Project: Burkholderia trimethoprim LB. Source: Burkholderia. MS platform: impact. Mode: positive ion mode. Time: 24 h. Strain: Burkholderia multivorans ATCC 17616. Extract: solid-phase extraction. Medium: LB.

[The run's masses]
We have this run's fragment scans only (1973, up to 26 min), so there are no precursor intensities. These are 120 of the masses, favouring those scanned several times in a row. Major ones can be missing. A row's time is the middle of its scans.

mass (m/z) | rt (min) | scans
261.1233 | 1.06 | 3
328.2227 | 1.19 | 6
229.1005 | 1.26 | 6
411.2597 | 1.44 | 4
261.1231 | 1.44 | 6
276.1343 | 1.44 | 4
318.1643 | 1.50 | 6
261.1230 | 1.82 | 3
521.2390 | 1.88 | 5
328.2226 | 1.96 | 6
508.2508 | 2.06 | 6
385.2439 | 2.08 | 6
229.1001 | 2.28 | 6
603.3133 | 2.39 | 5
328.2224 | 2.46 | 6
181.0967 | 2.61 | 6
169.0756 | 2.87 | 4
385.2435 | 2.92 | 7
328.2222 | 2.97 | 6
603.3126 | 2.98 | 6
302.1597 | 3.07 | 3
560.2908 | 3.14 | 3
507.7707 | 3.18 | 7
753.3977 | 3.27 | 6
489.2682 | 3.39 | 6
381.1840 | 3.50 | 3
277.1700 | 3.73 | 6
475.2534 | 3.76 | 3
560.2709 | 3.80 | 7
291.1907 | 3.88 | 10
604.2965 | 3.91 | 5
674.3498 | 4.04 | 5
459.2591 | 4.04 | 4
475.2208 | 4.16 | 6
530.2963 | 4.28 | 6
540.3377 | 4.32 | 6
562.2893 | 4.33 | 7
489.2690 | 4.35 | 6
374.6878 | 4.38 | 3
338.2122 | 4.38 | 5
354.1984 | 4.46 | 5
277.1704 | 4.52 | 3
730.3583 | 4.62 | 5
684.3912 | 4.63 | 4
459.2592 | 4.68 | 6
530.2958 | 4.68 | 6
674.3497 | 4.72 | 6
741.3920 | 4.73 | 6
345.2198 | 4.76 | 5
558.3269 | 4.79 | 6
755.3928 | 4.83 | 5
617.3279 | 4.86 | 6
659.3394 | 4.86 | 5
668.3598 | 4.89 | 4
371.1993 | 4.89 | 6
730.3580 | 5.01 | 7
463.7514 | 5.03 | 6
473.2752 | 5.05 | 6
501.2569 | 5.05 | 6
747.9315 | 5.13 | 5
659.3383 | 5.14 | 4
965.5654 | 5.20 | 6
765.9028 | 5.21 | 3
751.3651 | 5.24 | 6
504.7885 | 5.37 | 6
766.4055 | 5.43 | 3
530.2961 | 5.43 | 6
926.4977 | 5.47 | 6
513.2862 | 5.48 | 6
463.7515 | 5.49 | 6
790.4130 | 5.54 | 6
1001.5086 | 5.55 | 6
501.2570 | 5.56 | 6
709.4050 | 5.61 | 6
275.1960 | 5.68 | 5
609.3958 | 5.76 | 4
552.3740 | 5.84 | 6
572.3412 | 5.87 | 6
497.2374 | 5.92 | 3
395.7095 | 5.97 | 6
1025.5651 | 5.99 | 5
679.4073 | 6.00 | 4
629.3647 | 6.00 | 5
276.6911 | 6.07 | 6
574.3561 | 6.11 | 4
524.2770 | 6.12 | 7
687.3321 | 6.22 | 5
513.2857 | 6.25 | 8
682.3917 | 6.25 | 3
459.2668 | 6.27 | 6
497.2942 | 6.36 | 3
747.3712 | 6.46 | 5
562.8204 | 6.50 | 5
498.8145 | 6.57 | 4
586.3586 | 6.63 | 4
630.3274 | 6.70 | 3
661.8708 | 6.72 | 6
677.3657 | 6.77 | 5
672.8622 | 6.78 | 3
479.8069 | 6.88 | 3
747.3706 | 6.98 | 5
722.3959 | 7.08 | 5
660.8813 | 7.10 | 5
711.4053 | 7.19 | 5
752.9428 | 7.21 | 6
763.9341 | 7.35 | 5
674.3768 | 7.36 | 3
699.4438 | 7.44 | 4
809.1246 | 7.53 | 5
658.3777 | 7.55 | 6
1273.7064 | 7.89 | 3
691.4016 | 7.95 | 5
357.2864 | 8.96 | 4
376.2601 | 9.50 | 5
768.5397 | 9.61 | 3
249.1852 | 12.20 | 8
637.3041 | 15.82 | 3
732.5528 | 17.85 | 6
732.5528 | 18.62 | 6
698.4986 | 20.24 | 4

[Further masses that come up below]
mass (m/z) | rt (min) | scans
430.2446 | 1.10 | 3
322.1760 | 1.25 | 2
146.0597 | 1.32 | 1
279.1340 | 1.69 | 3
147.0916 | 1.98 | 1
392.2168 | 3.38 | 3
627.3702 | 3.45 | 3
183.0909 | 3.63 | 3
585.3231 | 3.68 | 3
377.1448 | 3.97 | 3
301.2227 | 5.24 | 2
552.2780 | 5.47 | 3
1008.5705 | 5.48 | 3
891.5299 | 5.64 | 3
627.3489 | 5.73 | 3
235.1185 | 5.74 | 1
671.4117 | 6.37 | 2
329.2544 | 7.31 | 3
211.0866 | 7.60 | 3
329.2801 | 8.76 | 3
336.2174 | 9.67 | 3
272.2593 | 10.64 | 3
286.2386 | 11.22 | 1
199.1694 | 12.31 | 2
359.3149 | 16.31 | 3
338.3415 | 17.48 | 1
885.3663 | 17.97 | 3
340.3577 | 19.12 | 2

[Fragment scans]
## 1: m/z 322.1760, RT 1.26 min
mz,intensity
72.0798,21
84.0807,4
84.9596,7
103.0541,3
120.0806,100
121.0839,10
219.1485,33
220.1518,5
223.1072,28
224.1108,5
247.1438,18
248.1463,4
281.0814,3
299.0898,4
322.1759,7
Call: Losses from the precursor: C2H5NO2 to 247.1438. [M+H]+ of C16H23N3O4; probably Val-Phe-Gly, CC(C)C(N)C(=O)NC(Cc1ccccc1)C(=O)NCC(=O)O or a near isomer.

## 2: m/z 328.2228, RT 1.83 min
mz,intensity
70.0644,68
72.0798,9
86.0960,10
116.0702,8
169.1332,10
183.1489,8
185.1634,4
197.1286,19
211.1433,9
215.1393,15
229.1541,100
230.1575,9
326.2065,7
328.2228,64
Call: Tentatively Diprotin B, CC(C)CC(NC(=O)C1CCCN1C(=O)C(N)C(C)C)C(=O)O or a related isomer (C16H29N3O4, [M+H]+).
Candidates for C16H29N3O4 [M+H]+, with the chance of each:
  Diprotin B, CC(C)CC(NC(=O)C1CCCN1C(=O)C(N)C(C)C)C(=O)O (0.30)
  CCC(C)C(NC(=O)C1CCCN1C(=O)C(N)C(C)C)C(=O)O (0.11)
  something else (0.59)

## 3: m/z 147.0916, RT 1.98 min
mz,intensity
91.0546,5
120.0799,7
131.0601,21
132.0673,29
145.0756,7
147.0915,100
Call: [M+H]+, C9H10N2, Cc1cc2nc[nH]c2cc1C, Dimethylbenzimidazole [level 2] Stereochemistry is not determined.

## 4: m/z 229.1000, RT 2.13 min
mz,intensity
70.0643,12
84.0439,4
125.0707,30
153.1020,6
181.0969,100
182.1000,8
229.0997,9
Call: Losses from the precursor: CH4S to 181.0969. Tentatively cyclo(methionylpropyl), CSCCC1NC(=O)C2CCCN2C1=O or a related isomer (C10H16N2O2S, [M+H]+).

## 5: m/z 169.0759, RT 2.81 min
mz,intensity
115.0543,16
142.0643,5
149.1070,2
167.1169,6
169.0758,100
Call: Losses from the precursor: HCN to 142.0643. Tentatively Norharman, c1ccc2c(c1)[nH]c1cnccc12 (C11H8N2, [M+H]+).
Candidates for C11H8N2 [M+H]+, with the chance of each:
  Norharman, c1ccc2c(c1)[nH]c1cnccc12 (0.55)
  5-Carboline, c1ccc2c(c1)[nH]c1ccncc12 (0.04)
  something else (0.41)

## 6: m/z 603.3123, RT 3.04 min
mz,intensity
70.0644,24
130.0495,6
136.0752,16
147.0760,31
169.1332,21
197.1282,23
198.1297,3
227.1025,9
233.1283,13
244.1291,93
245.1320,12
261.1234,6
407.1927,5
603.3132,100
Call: [M+H]+ of C29H42N6O8; probably CC(C)C(N)C(=O)N1CCCC1C(=O)NC(Cc1ccc(O)cc1)C(=O)N1CCCC1C(=O)NC(CCC(N)=O)C(=O)O or a near isomer.

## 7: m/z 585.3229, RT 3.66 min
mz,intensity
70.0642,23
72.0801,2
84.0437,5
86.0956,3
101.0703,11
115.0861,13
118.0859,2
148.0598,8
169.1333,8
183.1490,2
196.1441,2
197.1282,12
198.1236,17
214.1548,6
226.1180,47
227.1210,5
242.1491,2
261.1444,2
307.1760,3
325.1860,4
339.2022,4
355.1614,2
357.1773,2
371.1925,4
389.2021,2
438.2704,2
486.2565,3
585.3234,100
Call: Tentatively CC(C)CC(NC(=O)C(CCC(N)=O)NC(=O)C1CCCN1C(=O)C(N)C(C)C)C(=O)NC(CCC(=O)O)C(=O)O or a related isomer (C26H44N6O9, [M+H]+).
Candidates for C26H44N6O9 [M+H]+, with the chance of each:
  CC(C)CC(NC(=O)C(CCC(N)=O)NC(=O)C1CCCN1C(=O)C(N)C(C)C)C(=O)NC(CCC(=O)O)C(=O)O (0.13)
  something else (0.87)

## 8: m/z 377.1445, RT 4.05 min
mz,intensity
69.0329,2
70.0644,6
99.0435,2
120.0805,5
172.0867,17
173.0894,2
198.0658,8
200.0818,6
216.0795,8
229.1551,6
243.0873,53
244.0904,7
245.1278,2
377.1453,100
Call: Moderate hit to Riboflavin, Cc1cc2nc3c(=O)[nH]c(=O)nc-3n(CC(O)C(O)C(O)CO)c2cc1C; C17H20N4O6 as [M+H]+. The formula is firmer than the structure.

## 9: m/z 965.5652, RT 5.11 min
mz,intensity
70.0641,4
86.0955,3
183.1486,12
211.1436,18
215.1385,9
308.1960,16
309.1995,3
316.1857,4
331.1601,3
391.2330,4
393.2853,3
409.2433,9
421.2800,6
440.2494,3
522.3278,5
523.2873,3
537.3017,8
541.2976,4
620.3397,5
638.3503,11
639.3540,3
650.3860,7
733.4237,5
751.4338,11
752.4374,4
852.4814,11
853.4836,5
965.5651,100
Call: Tentatively CCC(C)C(N)C(=O)N1CCCC1C(=O)N1CCCC1C(=O)NC(CC(C)C)C(=O)NC(C(=O)NC(CCC(N)=O)C(=O)NC(C(=O)N1CCCC1C(=O)NC(C(=O)O)C(C)C)C(C)O)C(C)O or a related isomer (C45H76N10O13, [M+H]+).

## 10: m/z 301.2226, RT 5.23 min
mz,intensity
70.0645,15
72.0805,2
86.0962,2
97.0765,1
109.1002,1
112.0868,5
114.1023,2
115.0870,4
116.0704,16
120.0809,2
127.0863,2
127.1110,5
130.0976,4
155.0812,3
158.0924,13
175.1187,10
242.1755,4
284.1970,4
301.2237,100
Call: Level 3: C14H28N4O3 | [M+H]+ | CCCCCCCC(=O)NC(CCCN=C(N)N)C(=O)O or isomer

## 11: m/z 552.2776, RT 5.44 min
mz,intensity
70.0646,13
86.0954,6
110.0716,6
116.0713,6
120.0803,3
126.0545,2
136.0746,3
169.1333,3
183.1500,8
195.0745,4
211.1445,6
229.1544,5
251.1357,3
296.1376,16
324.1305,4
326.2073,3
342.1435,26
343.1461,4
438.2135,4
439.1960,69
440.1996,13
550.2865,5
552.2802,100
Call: Tentatively CCC(C)C(NC(=O)C1CCCN1C(=O)C(Cc1ccccc1)NC(=O)C1CCCN1C(=O)CN)C(=O)O or a related isomer (C27H39N5O6, [M+Na]+).
Candidates for C27H39N5O6 [M+Na]+, with the chance of each:
  CC(C)CC(NC(=O)C1CCCN1C(=O)C(Cc1ccccc1)NC(=O)C1CCCN1C(=O)CN)C(=O)O (0.06)
  CCC(C)C(NC(=O)C1CCCN1C(=O)C(Cc1ccccc1)NC(=O)C1CCCN1C(=O)CN)C(=O)O (0.06)
  CCC(C)C(NC(=O)C1CCCN1C(=O)C(Cc1ccccc1)NC(=O)CNC(=O)C1CCCN1)C(=O)O (in silico) (0.05)
  something else (0.83)

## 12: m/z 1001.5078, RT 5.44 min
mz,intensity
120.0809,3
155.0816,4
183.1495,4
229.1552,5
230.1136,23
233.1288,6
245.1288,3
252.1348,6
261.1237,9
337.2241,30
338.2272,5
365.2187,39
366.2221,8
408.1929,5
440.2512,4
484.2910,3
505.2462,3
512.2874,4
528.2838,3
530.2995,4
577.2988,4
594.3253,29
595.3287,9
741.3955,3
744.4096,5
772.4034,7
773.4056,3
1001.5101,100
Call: Tentatively CCC(C)C(NC(=O)C1CCCN1C(=O)CNC(=O)C1CCCN1C(=O)C(Cc1ccccc1)NC(=O)C1CCCN1C(=O)C(N)Cc1ccc(O)cc1)C(=O)N1CCCC1C(=O)NC(CC(N)=O)C(=O)O or a related isomer (C50H68N10O12, [M+H]+).
Candidates for C50H68N10O12 [M+H]+, with the chance of each:
  CCC(C)C(NC(=O)C1CCCN1C(=O)CNC(=O)C1CCCN1C(=O)C(Cc1ccccc1)NC(=O)C1CCCN1C(=O)C(N)Cc1ccc(O)cc1)C(=O)N1CCCC1C(=O)NC(CC(N)=O)C(=O)O (0.38)
  something else (0.62)

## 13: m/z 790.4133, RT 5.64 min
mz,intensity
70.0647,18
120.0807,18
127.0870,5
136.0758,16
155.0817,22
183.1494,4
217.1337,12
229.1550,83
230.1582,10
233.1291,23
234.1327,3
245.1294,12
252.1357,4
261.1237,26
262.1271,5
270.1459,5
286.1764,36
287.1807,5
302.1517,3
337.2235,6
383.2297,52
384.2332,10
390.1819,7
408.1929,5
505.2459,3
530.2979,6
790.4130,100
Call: [M+H]+ of C41H55N7O9; probably CCC(C)C(NC(=O)C1CCCN1C(=O)CNC(=O)C1CCCN1C(=O)C(Cc1ccccc1)NC(=O)C1CCCN1C(=O)C(N)Cc1ccc(O)cc1)C(=O)O or a near isomer.

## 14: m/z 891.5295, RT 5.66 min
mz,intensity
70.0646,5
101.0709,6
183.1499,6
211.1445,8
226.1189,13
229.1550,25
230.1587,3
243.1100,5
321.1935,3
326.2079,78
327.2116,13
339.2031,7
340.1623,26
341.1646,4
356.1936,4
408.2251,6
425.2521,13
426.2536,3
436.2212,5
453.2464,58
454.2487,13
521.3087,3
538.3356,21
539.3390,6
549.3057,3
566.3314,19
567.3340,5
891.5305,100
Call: Tentatively CCC(C)C(NC(=O)C(CC(N)=O)NC(=O)C(CCC(N)=O)NC(=O)C1CCCN1C(=O)C(N)CC(C)C)C(=O)N1CCCC1C(=O)N1CCCC1C(=O)NC(CC(C)C)C(=O)O or a related isomer (C42H70N10O11, [M+H]+).
Candidates for C42H70N10O11 [M+H]+, with the chance of each:
  CCC(C)C(NC(=O)C(CC(N)=O)NC(=O)C(CCC(N)=O)NC(=O)C1CCCN1C(=O)C(N)CC(C)C)C(=O)N1CCCC1C(=O)N1CCCC1C(=O)NC(CC(C)C)C(=O)O (0.14)
  something else (0.86)

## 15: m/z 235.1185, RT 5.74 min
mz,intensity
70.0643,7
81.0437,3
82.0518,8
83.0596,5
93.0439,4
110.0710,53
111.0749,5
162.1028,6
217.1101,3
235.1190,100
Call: Neutral formula C11H14N4O2 ([M+H]+); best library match Cyclo(his-pro), SMILES N1C(=O)C2CCCN2C(=O)C1Cc1cnc[nH]1.

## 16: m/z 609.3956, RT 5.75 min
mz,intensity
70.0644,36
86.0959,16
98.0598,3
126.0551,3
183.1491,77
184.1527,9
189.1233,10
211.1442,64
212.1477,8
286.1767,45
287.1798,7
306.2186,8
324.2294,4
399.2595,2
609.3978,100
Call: Tentatively CCC(C)C(N)C(=O)NC(CC(C)C)C(=O)N1CCCC1C(=O)NC(C(=O)N1CCCC1C(=O)NC(C)C(=O)O)C(C)C or a related isomer (C30H52N6O7, [M+H]+).

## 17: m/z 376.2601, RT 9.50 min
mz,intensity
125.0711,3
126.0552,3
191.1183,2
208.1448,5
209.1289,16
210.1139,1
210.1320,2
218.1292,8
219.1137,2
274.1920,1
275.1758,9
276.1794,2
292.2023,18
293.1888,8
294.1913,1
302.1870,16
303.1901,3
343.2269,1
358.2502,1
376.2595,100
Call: [M+H]+ of C21H33N3O3, probably CC(C)(C)C(=O)Nc1cc(NC(=O)C(C)(C)C)cc(NC(=O)C(C)(C)C)c1.
Candidates for C21H33N3O3 [M+H]+, with the chance of each:
  CC(C)(C)C(=O)Nc1cc(NC(=O)C(C)(C)C)cc(NC(=O)C(C)(C)C)c1 (0.71)
  something else (0.29)

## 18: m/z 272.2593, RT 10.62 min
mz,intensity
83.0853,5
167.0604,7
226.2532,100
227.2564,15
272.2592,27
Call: Losses from the precursor: CH2O2 to 226.2532. Tentatively 2-aminohexadecanoic acid, CCCCCCCCCCCCCCC(N)C(=O)O or a related isomer (C16H33NO2, [M+H]+). Likely class: Carboxylic acids and derivatives.

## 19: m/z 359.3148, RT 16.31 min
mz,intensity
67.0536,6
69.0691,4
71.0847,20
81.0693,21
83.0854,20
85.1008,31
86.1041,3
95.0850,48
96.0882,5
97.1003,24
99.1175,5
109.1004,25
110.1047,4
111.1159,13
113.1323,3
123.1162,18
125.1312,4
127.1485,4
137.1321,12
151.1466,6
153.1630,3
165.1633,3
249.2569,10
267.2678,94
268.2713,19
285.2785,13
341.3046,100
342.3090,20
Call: [M+H]+ of C21H42O4. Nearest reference: MG 18:0; the fit is partial. Branching and the place of the chain on the backbone are not determined.

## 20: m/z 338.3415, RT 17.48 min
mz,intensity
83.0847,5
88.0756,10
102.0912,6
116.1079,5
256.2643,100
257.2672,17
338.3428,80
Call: [M+H]+ of C22H43NO; probably N-cyclohexylhexadecanamide, CCCCCCCCCCCCCCCC(=O)NC1CCCCC1 or a near isomer. Likely class: Fatty Acyls.

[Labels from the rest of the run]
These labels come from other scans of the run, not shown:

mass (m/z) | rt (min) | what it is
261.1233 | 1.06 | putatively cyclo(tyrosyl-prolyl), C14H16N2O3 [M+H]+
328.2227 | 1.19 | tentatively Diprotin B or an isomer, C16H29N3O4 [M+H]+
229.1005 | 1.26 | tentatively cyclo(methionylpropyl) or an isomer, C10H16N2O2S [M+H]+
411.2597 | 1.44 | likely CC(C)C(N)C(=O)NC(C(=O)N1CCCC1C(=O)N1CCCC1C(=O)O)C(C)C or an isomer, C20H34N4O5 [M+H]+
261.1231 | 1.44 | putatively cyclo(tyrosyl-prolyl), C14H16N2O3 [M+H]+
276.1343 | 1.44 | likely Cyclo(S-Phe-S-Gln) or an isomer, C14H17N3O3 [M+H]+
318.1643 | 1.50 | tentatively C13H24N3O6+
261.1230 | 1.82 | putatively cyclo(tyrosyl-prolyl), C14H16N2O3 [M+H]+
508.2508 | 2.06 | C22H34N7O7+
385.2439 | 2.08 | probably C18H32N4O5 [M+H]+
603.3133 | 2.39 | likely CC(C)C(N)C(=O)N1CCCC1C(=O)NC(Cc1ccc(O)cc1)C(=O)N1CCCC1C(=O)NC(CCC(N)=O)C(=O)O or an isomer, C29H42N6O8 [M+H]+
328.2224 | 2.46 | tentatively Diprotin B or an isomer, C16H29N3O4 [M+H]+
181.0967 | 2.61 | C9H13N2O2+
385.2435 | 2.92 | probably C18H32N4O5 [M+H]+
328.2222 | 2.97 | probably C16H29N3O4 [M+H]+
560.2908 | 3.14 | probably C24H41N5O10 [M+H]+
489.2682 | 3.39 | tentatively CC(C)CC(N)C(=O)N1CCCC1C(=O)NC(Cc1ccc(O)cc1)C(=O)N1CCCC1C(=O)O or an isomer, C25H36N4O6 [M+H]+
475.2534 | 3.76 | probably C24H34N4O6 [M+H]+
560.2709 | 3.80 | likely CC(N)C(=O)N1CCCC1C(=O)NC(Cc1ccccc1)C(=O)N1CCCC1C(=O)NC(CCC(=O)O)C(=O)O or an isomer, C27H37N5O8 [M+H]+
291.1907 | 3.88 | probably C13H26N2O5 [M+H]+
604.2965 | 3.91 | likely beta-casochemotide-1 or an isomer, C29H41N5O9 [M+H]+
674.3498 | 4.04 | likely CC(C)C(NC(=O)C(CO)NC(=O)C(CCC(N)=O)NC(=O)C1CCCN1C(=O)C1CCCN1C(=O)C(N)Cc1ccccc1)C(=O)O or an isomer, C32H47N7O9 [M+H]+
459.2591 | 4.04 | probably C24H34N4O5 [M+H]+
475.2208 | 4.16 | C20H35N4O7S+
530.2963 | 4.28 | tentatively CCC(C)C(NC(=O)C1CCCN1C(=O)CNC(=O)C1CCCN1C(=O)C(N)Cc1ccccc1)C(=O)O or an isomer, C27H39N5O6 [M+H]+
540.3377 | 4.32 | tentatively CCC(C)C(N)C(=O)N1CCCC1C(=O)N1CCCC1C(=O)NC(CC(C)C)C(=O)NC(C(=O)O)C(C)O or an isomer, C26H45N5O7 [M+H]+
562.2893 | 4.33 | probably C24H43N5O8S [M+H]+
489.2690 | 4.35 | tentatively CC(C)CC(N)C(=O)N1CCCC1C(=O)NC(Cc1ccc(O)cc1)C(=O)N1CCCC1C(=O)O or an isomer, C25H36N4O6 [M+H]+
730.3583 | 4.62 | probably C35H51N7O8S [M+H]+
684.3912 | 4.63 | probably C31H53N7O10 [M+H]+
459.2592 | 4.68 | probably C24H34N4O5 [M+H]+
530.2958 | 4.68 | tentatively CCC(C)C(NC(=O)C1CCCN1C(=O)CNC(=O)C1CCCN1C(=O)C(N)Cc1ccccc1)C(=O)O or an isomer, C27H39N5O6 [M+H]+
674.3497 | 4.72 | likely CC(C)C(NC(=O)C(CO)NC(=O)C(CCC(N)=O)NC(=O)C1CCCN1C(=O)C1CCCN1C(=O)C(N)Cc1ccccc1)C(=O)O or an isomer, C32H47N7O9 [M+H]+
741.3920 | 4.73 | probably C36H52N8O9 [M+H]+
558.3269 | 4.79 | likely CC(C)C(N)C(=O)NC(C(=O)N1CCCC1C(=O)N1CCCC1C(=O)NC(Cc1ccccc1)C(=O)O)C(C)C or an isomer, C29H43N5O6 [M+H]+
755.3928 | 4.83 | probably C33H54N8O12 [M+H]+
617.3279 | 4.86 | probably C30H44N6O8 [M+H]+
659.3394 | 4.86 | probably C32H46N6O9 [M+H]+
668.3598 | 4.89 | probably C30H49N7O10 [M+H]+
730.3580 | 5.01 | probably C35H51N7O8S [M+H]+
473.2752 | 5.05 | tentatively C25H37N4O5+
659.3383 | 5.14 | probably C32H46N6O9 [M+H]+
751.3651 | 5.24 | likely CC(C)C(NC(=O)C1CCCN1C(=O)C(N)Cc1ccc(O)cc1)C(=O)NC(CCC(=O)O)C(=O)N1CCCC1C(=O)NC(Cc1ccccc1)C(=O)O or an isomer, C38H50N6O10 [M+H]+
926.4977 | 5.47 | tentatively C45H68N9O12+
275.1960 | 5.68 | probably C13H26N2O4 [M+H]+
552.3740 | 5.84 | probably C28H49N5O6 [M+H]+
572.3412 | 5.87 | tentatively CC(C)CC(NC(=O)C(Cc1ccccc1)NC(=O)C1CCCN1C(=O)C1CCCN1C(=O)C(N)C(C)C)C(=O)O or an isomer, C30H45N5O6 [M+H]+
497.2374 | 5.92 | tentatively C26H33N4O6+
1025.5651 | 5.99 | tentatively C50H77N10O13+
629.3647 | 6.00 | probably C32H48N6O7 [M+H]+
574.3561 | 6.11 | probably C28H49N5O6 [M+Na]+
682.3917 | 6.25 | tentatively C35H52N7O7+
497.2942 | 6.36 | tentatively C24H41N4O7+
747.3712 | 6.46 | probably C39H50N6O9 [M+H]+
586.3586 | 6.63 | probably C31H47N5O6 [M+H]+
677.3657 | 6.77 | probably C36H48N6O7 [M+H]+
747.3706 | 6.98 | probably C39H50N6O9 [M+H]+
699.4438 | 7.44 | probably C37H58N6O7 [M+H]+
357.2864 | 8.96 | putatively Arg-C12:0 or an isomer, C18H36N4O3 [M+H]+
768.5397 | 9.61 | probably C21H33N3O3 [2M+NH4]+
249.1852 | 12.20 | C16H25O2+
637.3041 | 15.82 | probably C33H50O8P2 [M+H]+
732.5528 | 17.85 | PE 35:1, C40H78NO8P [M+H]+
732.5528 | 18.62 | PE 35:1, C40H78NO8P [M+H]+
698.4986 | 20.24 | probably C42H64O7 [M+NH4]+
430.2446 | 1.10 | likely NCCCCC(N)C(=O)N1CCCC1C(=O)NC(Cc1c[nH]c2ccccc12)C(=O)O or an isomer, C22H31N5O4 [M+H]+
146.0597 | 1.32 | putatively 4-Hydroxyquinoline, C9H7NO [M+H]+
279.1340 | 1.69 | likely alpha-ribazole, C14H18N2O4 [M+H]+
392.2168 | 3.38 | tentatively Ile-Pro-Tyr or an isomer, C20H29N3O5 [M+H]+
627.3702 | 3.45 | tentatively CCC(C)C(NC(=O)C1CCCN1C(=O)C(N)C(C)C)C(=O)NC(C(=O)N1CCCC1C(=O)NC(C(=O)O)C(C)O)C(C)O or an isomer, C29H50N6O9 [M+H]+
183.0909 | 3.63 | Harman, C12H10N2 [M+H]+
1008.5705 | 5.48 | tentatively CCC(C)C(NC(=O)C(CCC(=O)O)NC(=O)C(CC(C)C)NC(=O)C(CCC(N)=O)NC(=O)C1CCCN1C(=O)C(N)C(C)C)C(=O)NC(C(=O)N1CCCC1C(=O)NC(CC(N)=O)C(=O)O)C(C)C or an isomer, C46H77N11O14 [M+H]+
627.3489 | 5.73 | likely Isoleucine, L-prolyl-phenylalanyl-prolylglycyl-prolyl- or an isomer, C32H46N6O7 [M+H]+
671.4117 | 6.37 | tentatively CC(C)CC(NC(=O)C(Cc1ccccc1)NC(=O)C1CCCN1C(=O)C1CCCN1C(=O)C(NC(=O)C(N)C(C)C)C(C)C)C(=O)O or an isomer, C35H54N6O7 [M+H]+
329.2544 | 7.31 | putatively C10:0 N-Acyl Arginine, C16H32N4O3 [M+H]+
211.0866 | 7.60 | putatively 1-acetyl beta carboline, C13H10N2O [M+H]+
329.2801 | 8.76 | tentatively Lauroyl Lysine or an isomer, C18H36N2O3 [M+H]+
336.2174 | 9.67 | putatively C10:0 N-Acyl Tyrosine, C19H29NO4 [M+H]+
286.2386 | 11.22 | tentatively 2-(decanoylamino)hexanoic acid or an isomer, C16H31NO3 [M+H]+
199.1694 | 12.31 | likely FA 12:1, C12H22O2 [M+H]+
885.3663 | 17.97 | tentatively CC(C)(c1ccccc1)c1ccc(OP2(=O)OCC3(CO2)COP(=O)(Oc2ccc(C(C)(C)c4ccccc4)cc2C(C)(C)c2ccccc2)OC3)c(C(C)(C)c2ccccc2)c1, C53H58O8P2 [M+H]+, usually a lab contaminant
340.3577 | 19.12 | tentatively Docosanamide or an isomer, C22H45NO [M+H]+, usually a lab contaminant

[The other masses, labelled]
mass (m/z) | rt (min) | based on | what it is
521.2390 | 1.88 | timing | probably [2M+H]+ of the molecule that gives 261.1230 (putatively cyclo(tyrosyl-prolyl))
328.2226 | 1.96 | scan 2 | tentatively Diprotin B or an isomer, C16H29N3O4 [M+H]+
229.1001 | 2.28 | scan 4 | tentatively cyclo(methionylpropyl) or an isomer, C10H16N2O2S [M+H]+
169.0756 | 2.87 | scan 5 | tentatively Norharman, C11H8N2 [M+H]+
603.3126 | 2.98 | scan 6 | likely CC(C)C(N)C(=O)N1CCCC1C(=O)NC(Cc1ccc(O)cc1)C(=O)N1CCCC1C(=O)NC(CCC(N)=O)C(=O)O or an isomer, C29H42N6O8 [M+H]+
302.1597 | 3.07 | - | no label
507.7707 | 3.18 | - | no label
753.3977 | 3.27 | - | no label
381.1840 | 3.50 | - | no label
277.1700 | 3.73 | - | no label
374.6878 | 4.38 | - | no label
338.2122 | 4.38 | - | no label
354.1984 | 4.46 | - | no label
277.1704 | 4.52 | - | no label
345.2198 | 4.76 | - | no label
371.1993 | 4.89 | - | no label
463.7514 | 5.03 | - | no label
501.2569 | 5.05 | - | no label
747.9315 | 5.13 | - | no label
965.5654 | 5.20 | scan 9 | tentatively CCC(C)C(N)C(=O)N1CCCC1C(=O)N1CCCC1C(=O)NC(CC(C)C)C(=O)NC(C(=O)NC(CCC(N)=O)C(=O)NC(C(=O)N1CCCC1C(=O)NC(C(=O)O)C(C)C)C(C)O)C(C)O or an isomer, C45H76N10O13 [M+H]+
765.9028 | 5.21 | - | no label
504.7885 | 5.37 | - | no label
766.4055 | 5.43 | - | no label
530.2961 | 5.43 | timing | probably [M+H]+ of the molecule that gives 552.2780 (C27H39N5O6)
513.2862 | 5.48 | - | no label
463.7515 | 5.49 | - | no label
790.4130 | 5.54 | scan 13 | likely CCC(C)C(NC(=O)C1CCCN1C(=O)CNC(=O)C1CCCN1C(=O)C(Cc1ccccc1)NC(=O)C1CCCN1C(=O)C(N)Cc1ccc(O)cc1)C(=O)O or an isomer, C41H55N7O9 [M+H]+
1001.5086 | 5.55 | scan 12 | tentatively CCC(C)C(NC(=O)C1CCCN1C(=O)CNC(=O)C1CCCN1C(=O)C(Cc1ccccc1)NC(=O)C1CCCN1C(=O)C(N)Cc1ccc(O)cc1)C(=O)N1CCCC1C(=O)NC(CC(N)=O)C(=O)O or an isomer, C50H68N10O12 [M+H]+
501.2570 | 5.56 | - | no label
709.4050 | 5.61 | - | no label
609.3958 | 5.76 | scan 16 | tentatively CCC(C)C(N)C(=O)NC(CC(C)C)C(=O)N1CCCC1C(=O)NC(C(=O)N1CCCC1C(=O)NC(C)C(=O)O)C(C)C or an isomer, C30H52N6O7 [M+H]+
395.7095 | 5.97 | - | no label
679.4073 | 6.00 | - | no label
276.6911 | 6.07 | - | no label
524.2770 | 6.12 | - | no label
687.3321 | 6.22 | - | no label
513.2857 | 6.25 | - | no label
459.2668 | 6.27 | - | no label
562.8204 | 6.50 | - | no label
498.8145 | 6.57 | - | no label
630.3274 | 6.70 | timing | probably [M+2Na-H]+ of the molecule that gives 586.3586 (C31H47N5O6)
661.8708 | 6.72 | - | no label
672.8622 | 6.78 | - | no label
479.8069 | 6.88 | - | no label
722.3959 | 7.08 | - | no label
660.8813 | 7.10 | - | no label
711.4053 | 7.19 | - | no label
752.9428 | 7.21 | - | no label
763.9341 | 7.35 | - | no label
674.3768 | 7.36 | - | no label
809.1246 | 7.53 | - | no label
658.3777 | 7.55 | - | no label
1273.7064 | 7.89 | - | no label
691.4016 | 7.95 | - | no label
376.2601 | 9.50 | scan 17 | likely CC(C)(C)C(=O)Nc1cc(NC(=O)C(C)(C)C)cc(NC(=O)C(C)(C)C)c1, C21H33N3O3 [M+H]+, usually a lab contaminant
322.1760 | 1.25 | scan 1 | likely Val-Phe-Gly or an isomer, C16H23N3O4 [M+H]+
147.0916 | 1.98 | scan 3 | putatively Dimethylbenzimidazole, C9H10N2 [M+H]+
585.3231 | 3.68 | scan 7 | tentatively CC(C)CC(NC(=O)C(CCC(N)=O)NC(=O)C1CCCN1C(=O)C(N)C(C)C)C(=O)NC(CCC(=O)O)C(=O)O or an isomer, C26H44N6O9 [M+H]+
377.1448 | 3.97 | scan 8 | tentatively Riboflavin or an isomer, C17H20N4O6 [M+H]+
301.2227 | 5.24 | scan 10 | tentatively CCCCCCCC(=O)NC(CCCN=C(N)N)C(=O)O or an isomer, C14H28N4O3 [M+H]+
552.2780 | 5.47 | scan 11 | tentatively CCC(C)C(NC(=O)C1CCCN1C(=O)C(Cc1ccccc1)NC(=O)C1CCCN1C(=O)CN)C(=O)O or an isomer, C27H39N5O6 [M+Na]+
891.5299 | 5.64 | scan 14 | tentatively CCC(C)C(NC(=O)C(CC(N)=O)NC(=O)C(CCC(N)=O)NC(=O)C1CCCN1C(=O)C(N)CC(C)C)C(=O)N1CCCC1C(=O)N1CCCC1C(=O)NC(CC(C)C)C(=O)O or an isomer, C42H70N10O11 [M+H]+
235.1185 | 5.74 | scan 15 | putatively Cyclo(his-pro), C11H14N4O2 [M+H]+
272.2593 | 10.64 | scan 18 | tentatively 2-aminohexadecanoic acid or an isomer, C16H33NO2 [M+H]+
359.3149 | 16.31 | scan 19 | tentatively MG 18:0 or an isomer, C21H42O4 [M+H]+
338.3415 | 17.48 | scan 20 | likely N-cyclohexylhexadecanamide or an isomer, C22H43NO [M+H]+, usually a lab contaminant

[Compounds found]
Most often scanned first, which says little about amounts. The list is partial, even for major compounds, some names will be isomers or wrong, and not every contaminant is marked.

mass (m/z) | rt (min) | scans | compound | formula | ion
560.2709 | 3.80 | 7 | likely CC(N)C(=O)N1CCCC1C(=O)NC(Cc1ccccc1)C(=O)N1CCCC1C(=O)NC(CCC(=O)O)C(=O)O or an isomer | C27H37N5O8 | [M+H]+
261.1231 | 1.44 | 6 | putatively cyclo(tyrosyl-prolyl) | C14H16N2O3 | [M+H]+
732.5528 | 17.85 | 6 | PE 35:1 | C40H78NO8P | [M+H]+
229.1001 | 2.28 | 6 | tentatively cyclo(methionylpropyl) or an isomer | C10H16N2O2S | [M+H]+
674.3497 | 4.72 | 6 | likely CC(C)C(NC(=O)C(CO)NC(=O)C(CCC(N)=O)NC(=O)C1CCCN1C(=O)C1CCCN1C(=O)C(N)Cc1ccccc1)C(=O)O or an isomer | C32H47N7O9 | [M+H]+
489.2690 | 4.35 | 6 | tentatively CC(C)CC(N)C(=O)N1CCCC1C(=O)NC(Cc1ccc(O)cc1)C(=O)N1CCCC1C(=O)O or an isomer | C25H36N4O6 | [M+H]+
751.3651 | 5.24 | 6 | likely CC(C)C(NC(=O)C1CCCN1C(=O)C(N)Cc1ccc(O)cc1)C(=O)NC(CCC(=O)O)C(=O)N1CCCC1C(=O)NC(Cc1ccccc1)C(=O)O or an isomer | C38H50N6O10 | [M+H]+
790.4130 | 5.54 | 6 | likely CCC(C)C(NC(=O)C1CCCN1C(=O)CNC(=O)C1CCCN1C(=O)C(Cc1ccccc1)NC(=O)C1CCCN1C(=O)C(N)Cc1ccc(O)cc1)C(=O)O or an isomer | C41H55N7O9 | [M+H]+
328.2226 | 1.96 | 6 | tentatively Diprotin B or an isomer | C16H29N3O4 | [M+H]+
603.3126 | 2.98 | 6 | likely CC(C)C(N)C(=O)N1CCCC1C(=O)NC(Cc1ccc(O)cc1)C(=O)N1CCCC1C(=O)NC(CCC(N)=O)C(=O)O or an isomer | C29H42N6O8 | [M+H]+
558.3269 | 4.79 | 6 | likely CC(C)C(N)C(=O)NC(C(=O)N1CCCC1C(=O)N1CCCC1C(=O)NC(Cc1ccccc1)C(=O)O)C(C)C or an isomer | C29H43N5O6 | [M+H]+
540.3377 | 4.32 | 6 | tentatively CCC(C)C(N)C(=O)N1CCCC1C(=O)N1CCCC1C(=O)NC(CC(C)C)C(=O)NC(C(=O)O)C(C)O or an isomer | C26H45N5O7 | [M+H]+
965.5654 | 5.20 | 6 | tentatively CCC(C)C(N)C(=O)N1CCCC1C(=O)N1CCCC1C(=O)NC(CC(C)C)C(=O)NC(C(=O)NC(CCC(N)=O)C(=O)NC(C(=O)N1CCCC1C(=O)NC(C(=O)O)C(C)C)C(C)O)C(C)O or an isomer | C45H76N10O13 | [M+H]+
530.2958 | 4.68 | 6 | tentatively CCC(C)C(NC(=O)C1CCCN1C(=O)CNC(=O)C1CCCN1C(=O)C(N)Cc1ccccc1)C(=O)O or an isomer | C27H39N5O6 | [M+H]+
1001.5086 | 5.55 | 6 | tentatively CCC(C)C(NC(=O)C1CCCN1C(=O)CNC(=O)C1CCCN1C(=O)C(Cc1ccccc1)NC(=O)C1CCCN1C(=O)C(N)Cc1ccc(O)cc1)C(=O)N1CCCC1C(=O)NC(CC(N)=O)C(=O)O or an isomer | C50H68N10O12 | [M+H]+
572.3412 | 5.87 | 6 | tentatively CC(C)CC(NC(=O)C(Cc1ccccc1)NC(=O)C1CCCN1C(=O)C1CCCN1C(=O)C(N)C(C)C)C(=O)O or an isomer | C30H45N5O6 | [M+H]+
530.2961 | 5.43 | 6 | tentatively CCC(C)C(NC(=O)C1CCCN1C(=O)C(Cc1ccccc1)NC(=O)C1CCCN1C(=O)CN)C(=O)O or an isomer | C27H39N5O6 | probably [M+H]+
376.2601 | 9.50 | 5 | likely CC(C)(C)C(=O)Nc1cc(NC(=O)C(C)(C)C)cc(NC(=O)C(C)(C)C)c1, usually a lab contaminant | C21H33N3O3 | [M+H]+
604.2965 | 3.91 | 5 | likely beta-casochemotide-1 or an isomer | C29H41N5O9 | [M+H]+
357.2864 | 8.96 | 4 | putatively Arg-C12:0 or an isomer | C18H36N4O3 | [M+H]+
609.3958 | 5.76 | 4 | tentatively CCC(C)C(N)C(=O)NC(CC(C)C)C(=O)N1CCCC1C(=O)NC(C(=O)N1CCCC1C(=O)NC(C)C(=O)O)C(C)C or an isomer | C30H52N6O7 | [M+H]+
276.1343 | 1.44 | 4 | likely Cyclo(S-Phe-S-Gln) or an isomer | C14H17N3O3 | [M+H]+
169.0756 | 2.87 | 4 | tentatively Norharman | C11H8N2 | [M+H]+
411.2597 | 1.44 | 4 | likely CC(C)C(N)C(=O)NC(C(=O)N1CCCC1C(=O)N1CCCC1C(=O)O)C(C)C or an isomer | C20H34N4O5 | [M+H]+
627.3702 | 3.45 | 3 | tentatively CCC(C)C(NC(=O)C1CCCN1C(=O)C(N)C(C)C)C(=O)NC(C(=O)N1CCCC1C(=O)NC(C(=O)O)C(C)O)C(C)O or an isomer | C29H50N6O9 | [M+H]+
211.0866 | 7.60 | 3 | putatively 1-acetyl beta carboline | C13H10N2O | [M+H]+
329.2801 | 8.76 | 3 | tentatively Lauroyl Lysine or an isomer | C18H36N2O3 | [M+H]+
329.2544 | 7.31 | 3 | putatively C10:0 N-Acyl Arginine | C16H32N4O3 | [M+H]+
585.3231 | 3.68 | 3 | tentatively CC(C)CC(NC(=O)C(CCC(N)=O)NC(=O)C1CCCN1C(=O)C(N)C(C)C)C(=O)NC(CCC(=O)O)C(=O)O or an isomer | C26H44N6O9 | [M+H]+
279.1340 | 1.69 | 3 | likely alpha-ribazole | C14H18N2O4 | [M+H]+
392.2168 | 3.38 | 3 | tentatively Ile-Pro-Tyr or an isomer | C20H29N3O5 | [M+H]+
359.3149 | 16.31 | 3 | tentatively MG 18:0 or an isomer | C21H42O4 | [M+H]+
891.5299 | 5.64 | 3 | tentatively CCC(C)C(NC(=O)C(CC(N)=O)NC(=O)C(CCC(N)=O)NC(=O)C1CCCN1C(=O)C(N)CC(C)C)C(=O)N1CCCC1C(=O)N1CCCC1C(=O)NC(CC(C)C)C(=O)O or an isomer | C42H70N10O11 | [M+H]+
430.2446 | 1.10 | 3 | likely NCCCCC(N)C(=O)N1CCCC1C(=O)NC(Cc1c[nH]c2ccccc12)C(=O)O or an isomer | C22H31N5O4 | [M+H]+
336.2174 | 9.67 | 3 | putatively C10:0 N-Acyl Tyrosine | C19H29NO4 | [M+H]+
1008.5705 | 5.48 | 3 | tentatively CCC(C)C(NC(=O)C(CCC(=O)O)NC(=O)C(CC(C)C)NC(=O)C(CCC(N)=O)NC(=O)C1CCCN1C(=O)C(N)C(C)C)C(=O)NC(C(=O)N1CCCC1C(=O)NC(CC(N)=O)C(=O)O)C(C)C or an isomer | C46H77N11O14 | [M+H]+
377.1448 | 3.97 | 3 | tentatively Riboflavin or an isomer | C17H20N4O6 | [M+H]+
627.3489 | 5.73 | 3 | likely Isoleucine, L-prolyl-phenylalanyl-prolylglycyl-prolyl- or an isomer | C32H46N6O7 | [M+H]+
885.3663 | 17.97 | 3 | tentatively CC(C)(c1ccccc1)c1ccc(OP2(=O)OCC3(CO2)COP(=O)(Oc2ccc(C(C)(C)c4ccccc4)cc2C(C)(C)c2ccccc2)OC3)c(C(C)(C)c2ccccc2)c1, usually a lab contaminant | C53H58O8P2 | [M+H]+
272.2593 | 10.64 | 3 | tentatively 2-aminohexadecanoic acid or an isomer | C16H33NO2 | [M+H]+
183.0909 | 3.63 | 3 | Harman | C12H10N2 | [M+H]+
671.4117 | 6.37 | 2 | tentatively CC(C)CC(NC(=O)C(Cc1ccccc1)NC(=O)C1CCCN1C(=O)C1CCCN1C(=O)C(NC(=O)C(N)C(C)C)C(C)C)C(=O)O or an isomer | C35H54N6O7 | [M+H]+
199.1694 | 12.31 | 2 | likely FA 12:1 | C12H22O2 | [M+H]+
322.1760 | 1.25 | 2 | likely Val-Phe-Gly or an isomer | C16H23N3O4 | [M+H]+
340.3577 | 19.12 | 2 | tentatively Docosanamide or an isomer, usually a lab contaminant | C22H45NO | [M+H]+
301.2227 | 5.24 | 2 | tentatively CCCCCCCC(=O)NC(CCCN=C(N)N)C(=O)O or an isomer | C14H28N4O3 | [M+H]+
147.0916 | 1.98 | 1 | putatively Dimethylbenzimidazole | C9H10N2 | [M+H]+
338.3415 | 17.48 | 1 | likely N-cyclohexylhexadecanamide or an isomer, usually a lab contaminant | C22H43NO | [M+H]+
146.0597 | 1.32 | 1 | putatively 4-Hydroxyquinoline | C9H7NO | [M+H]+
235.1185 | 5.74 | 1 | putatively Cyclo(his-pro) | C11H14N4O2 | [M+H]+
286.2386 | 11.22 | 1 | tentatively 2-(decanoylamino)hexanoic acid or an isomer | C16H31NO3 | [M+H]+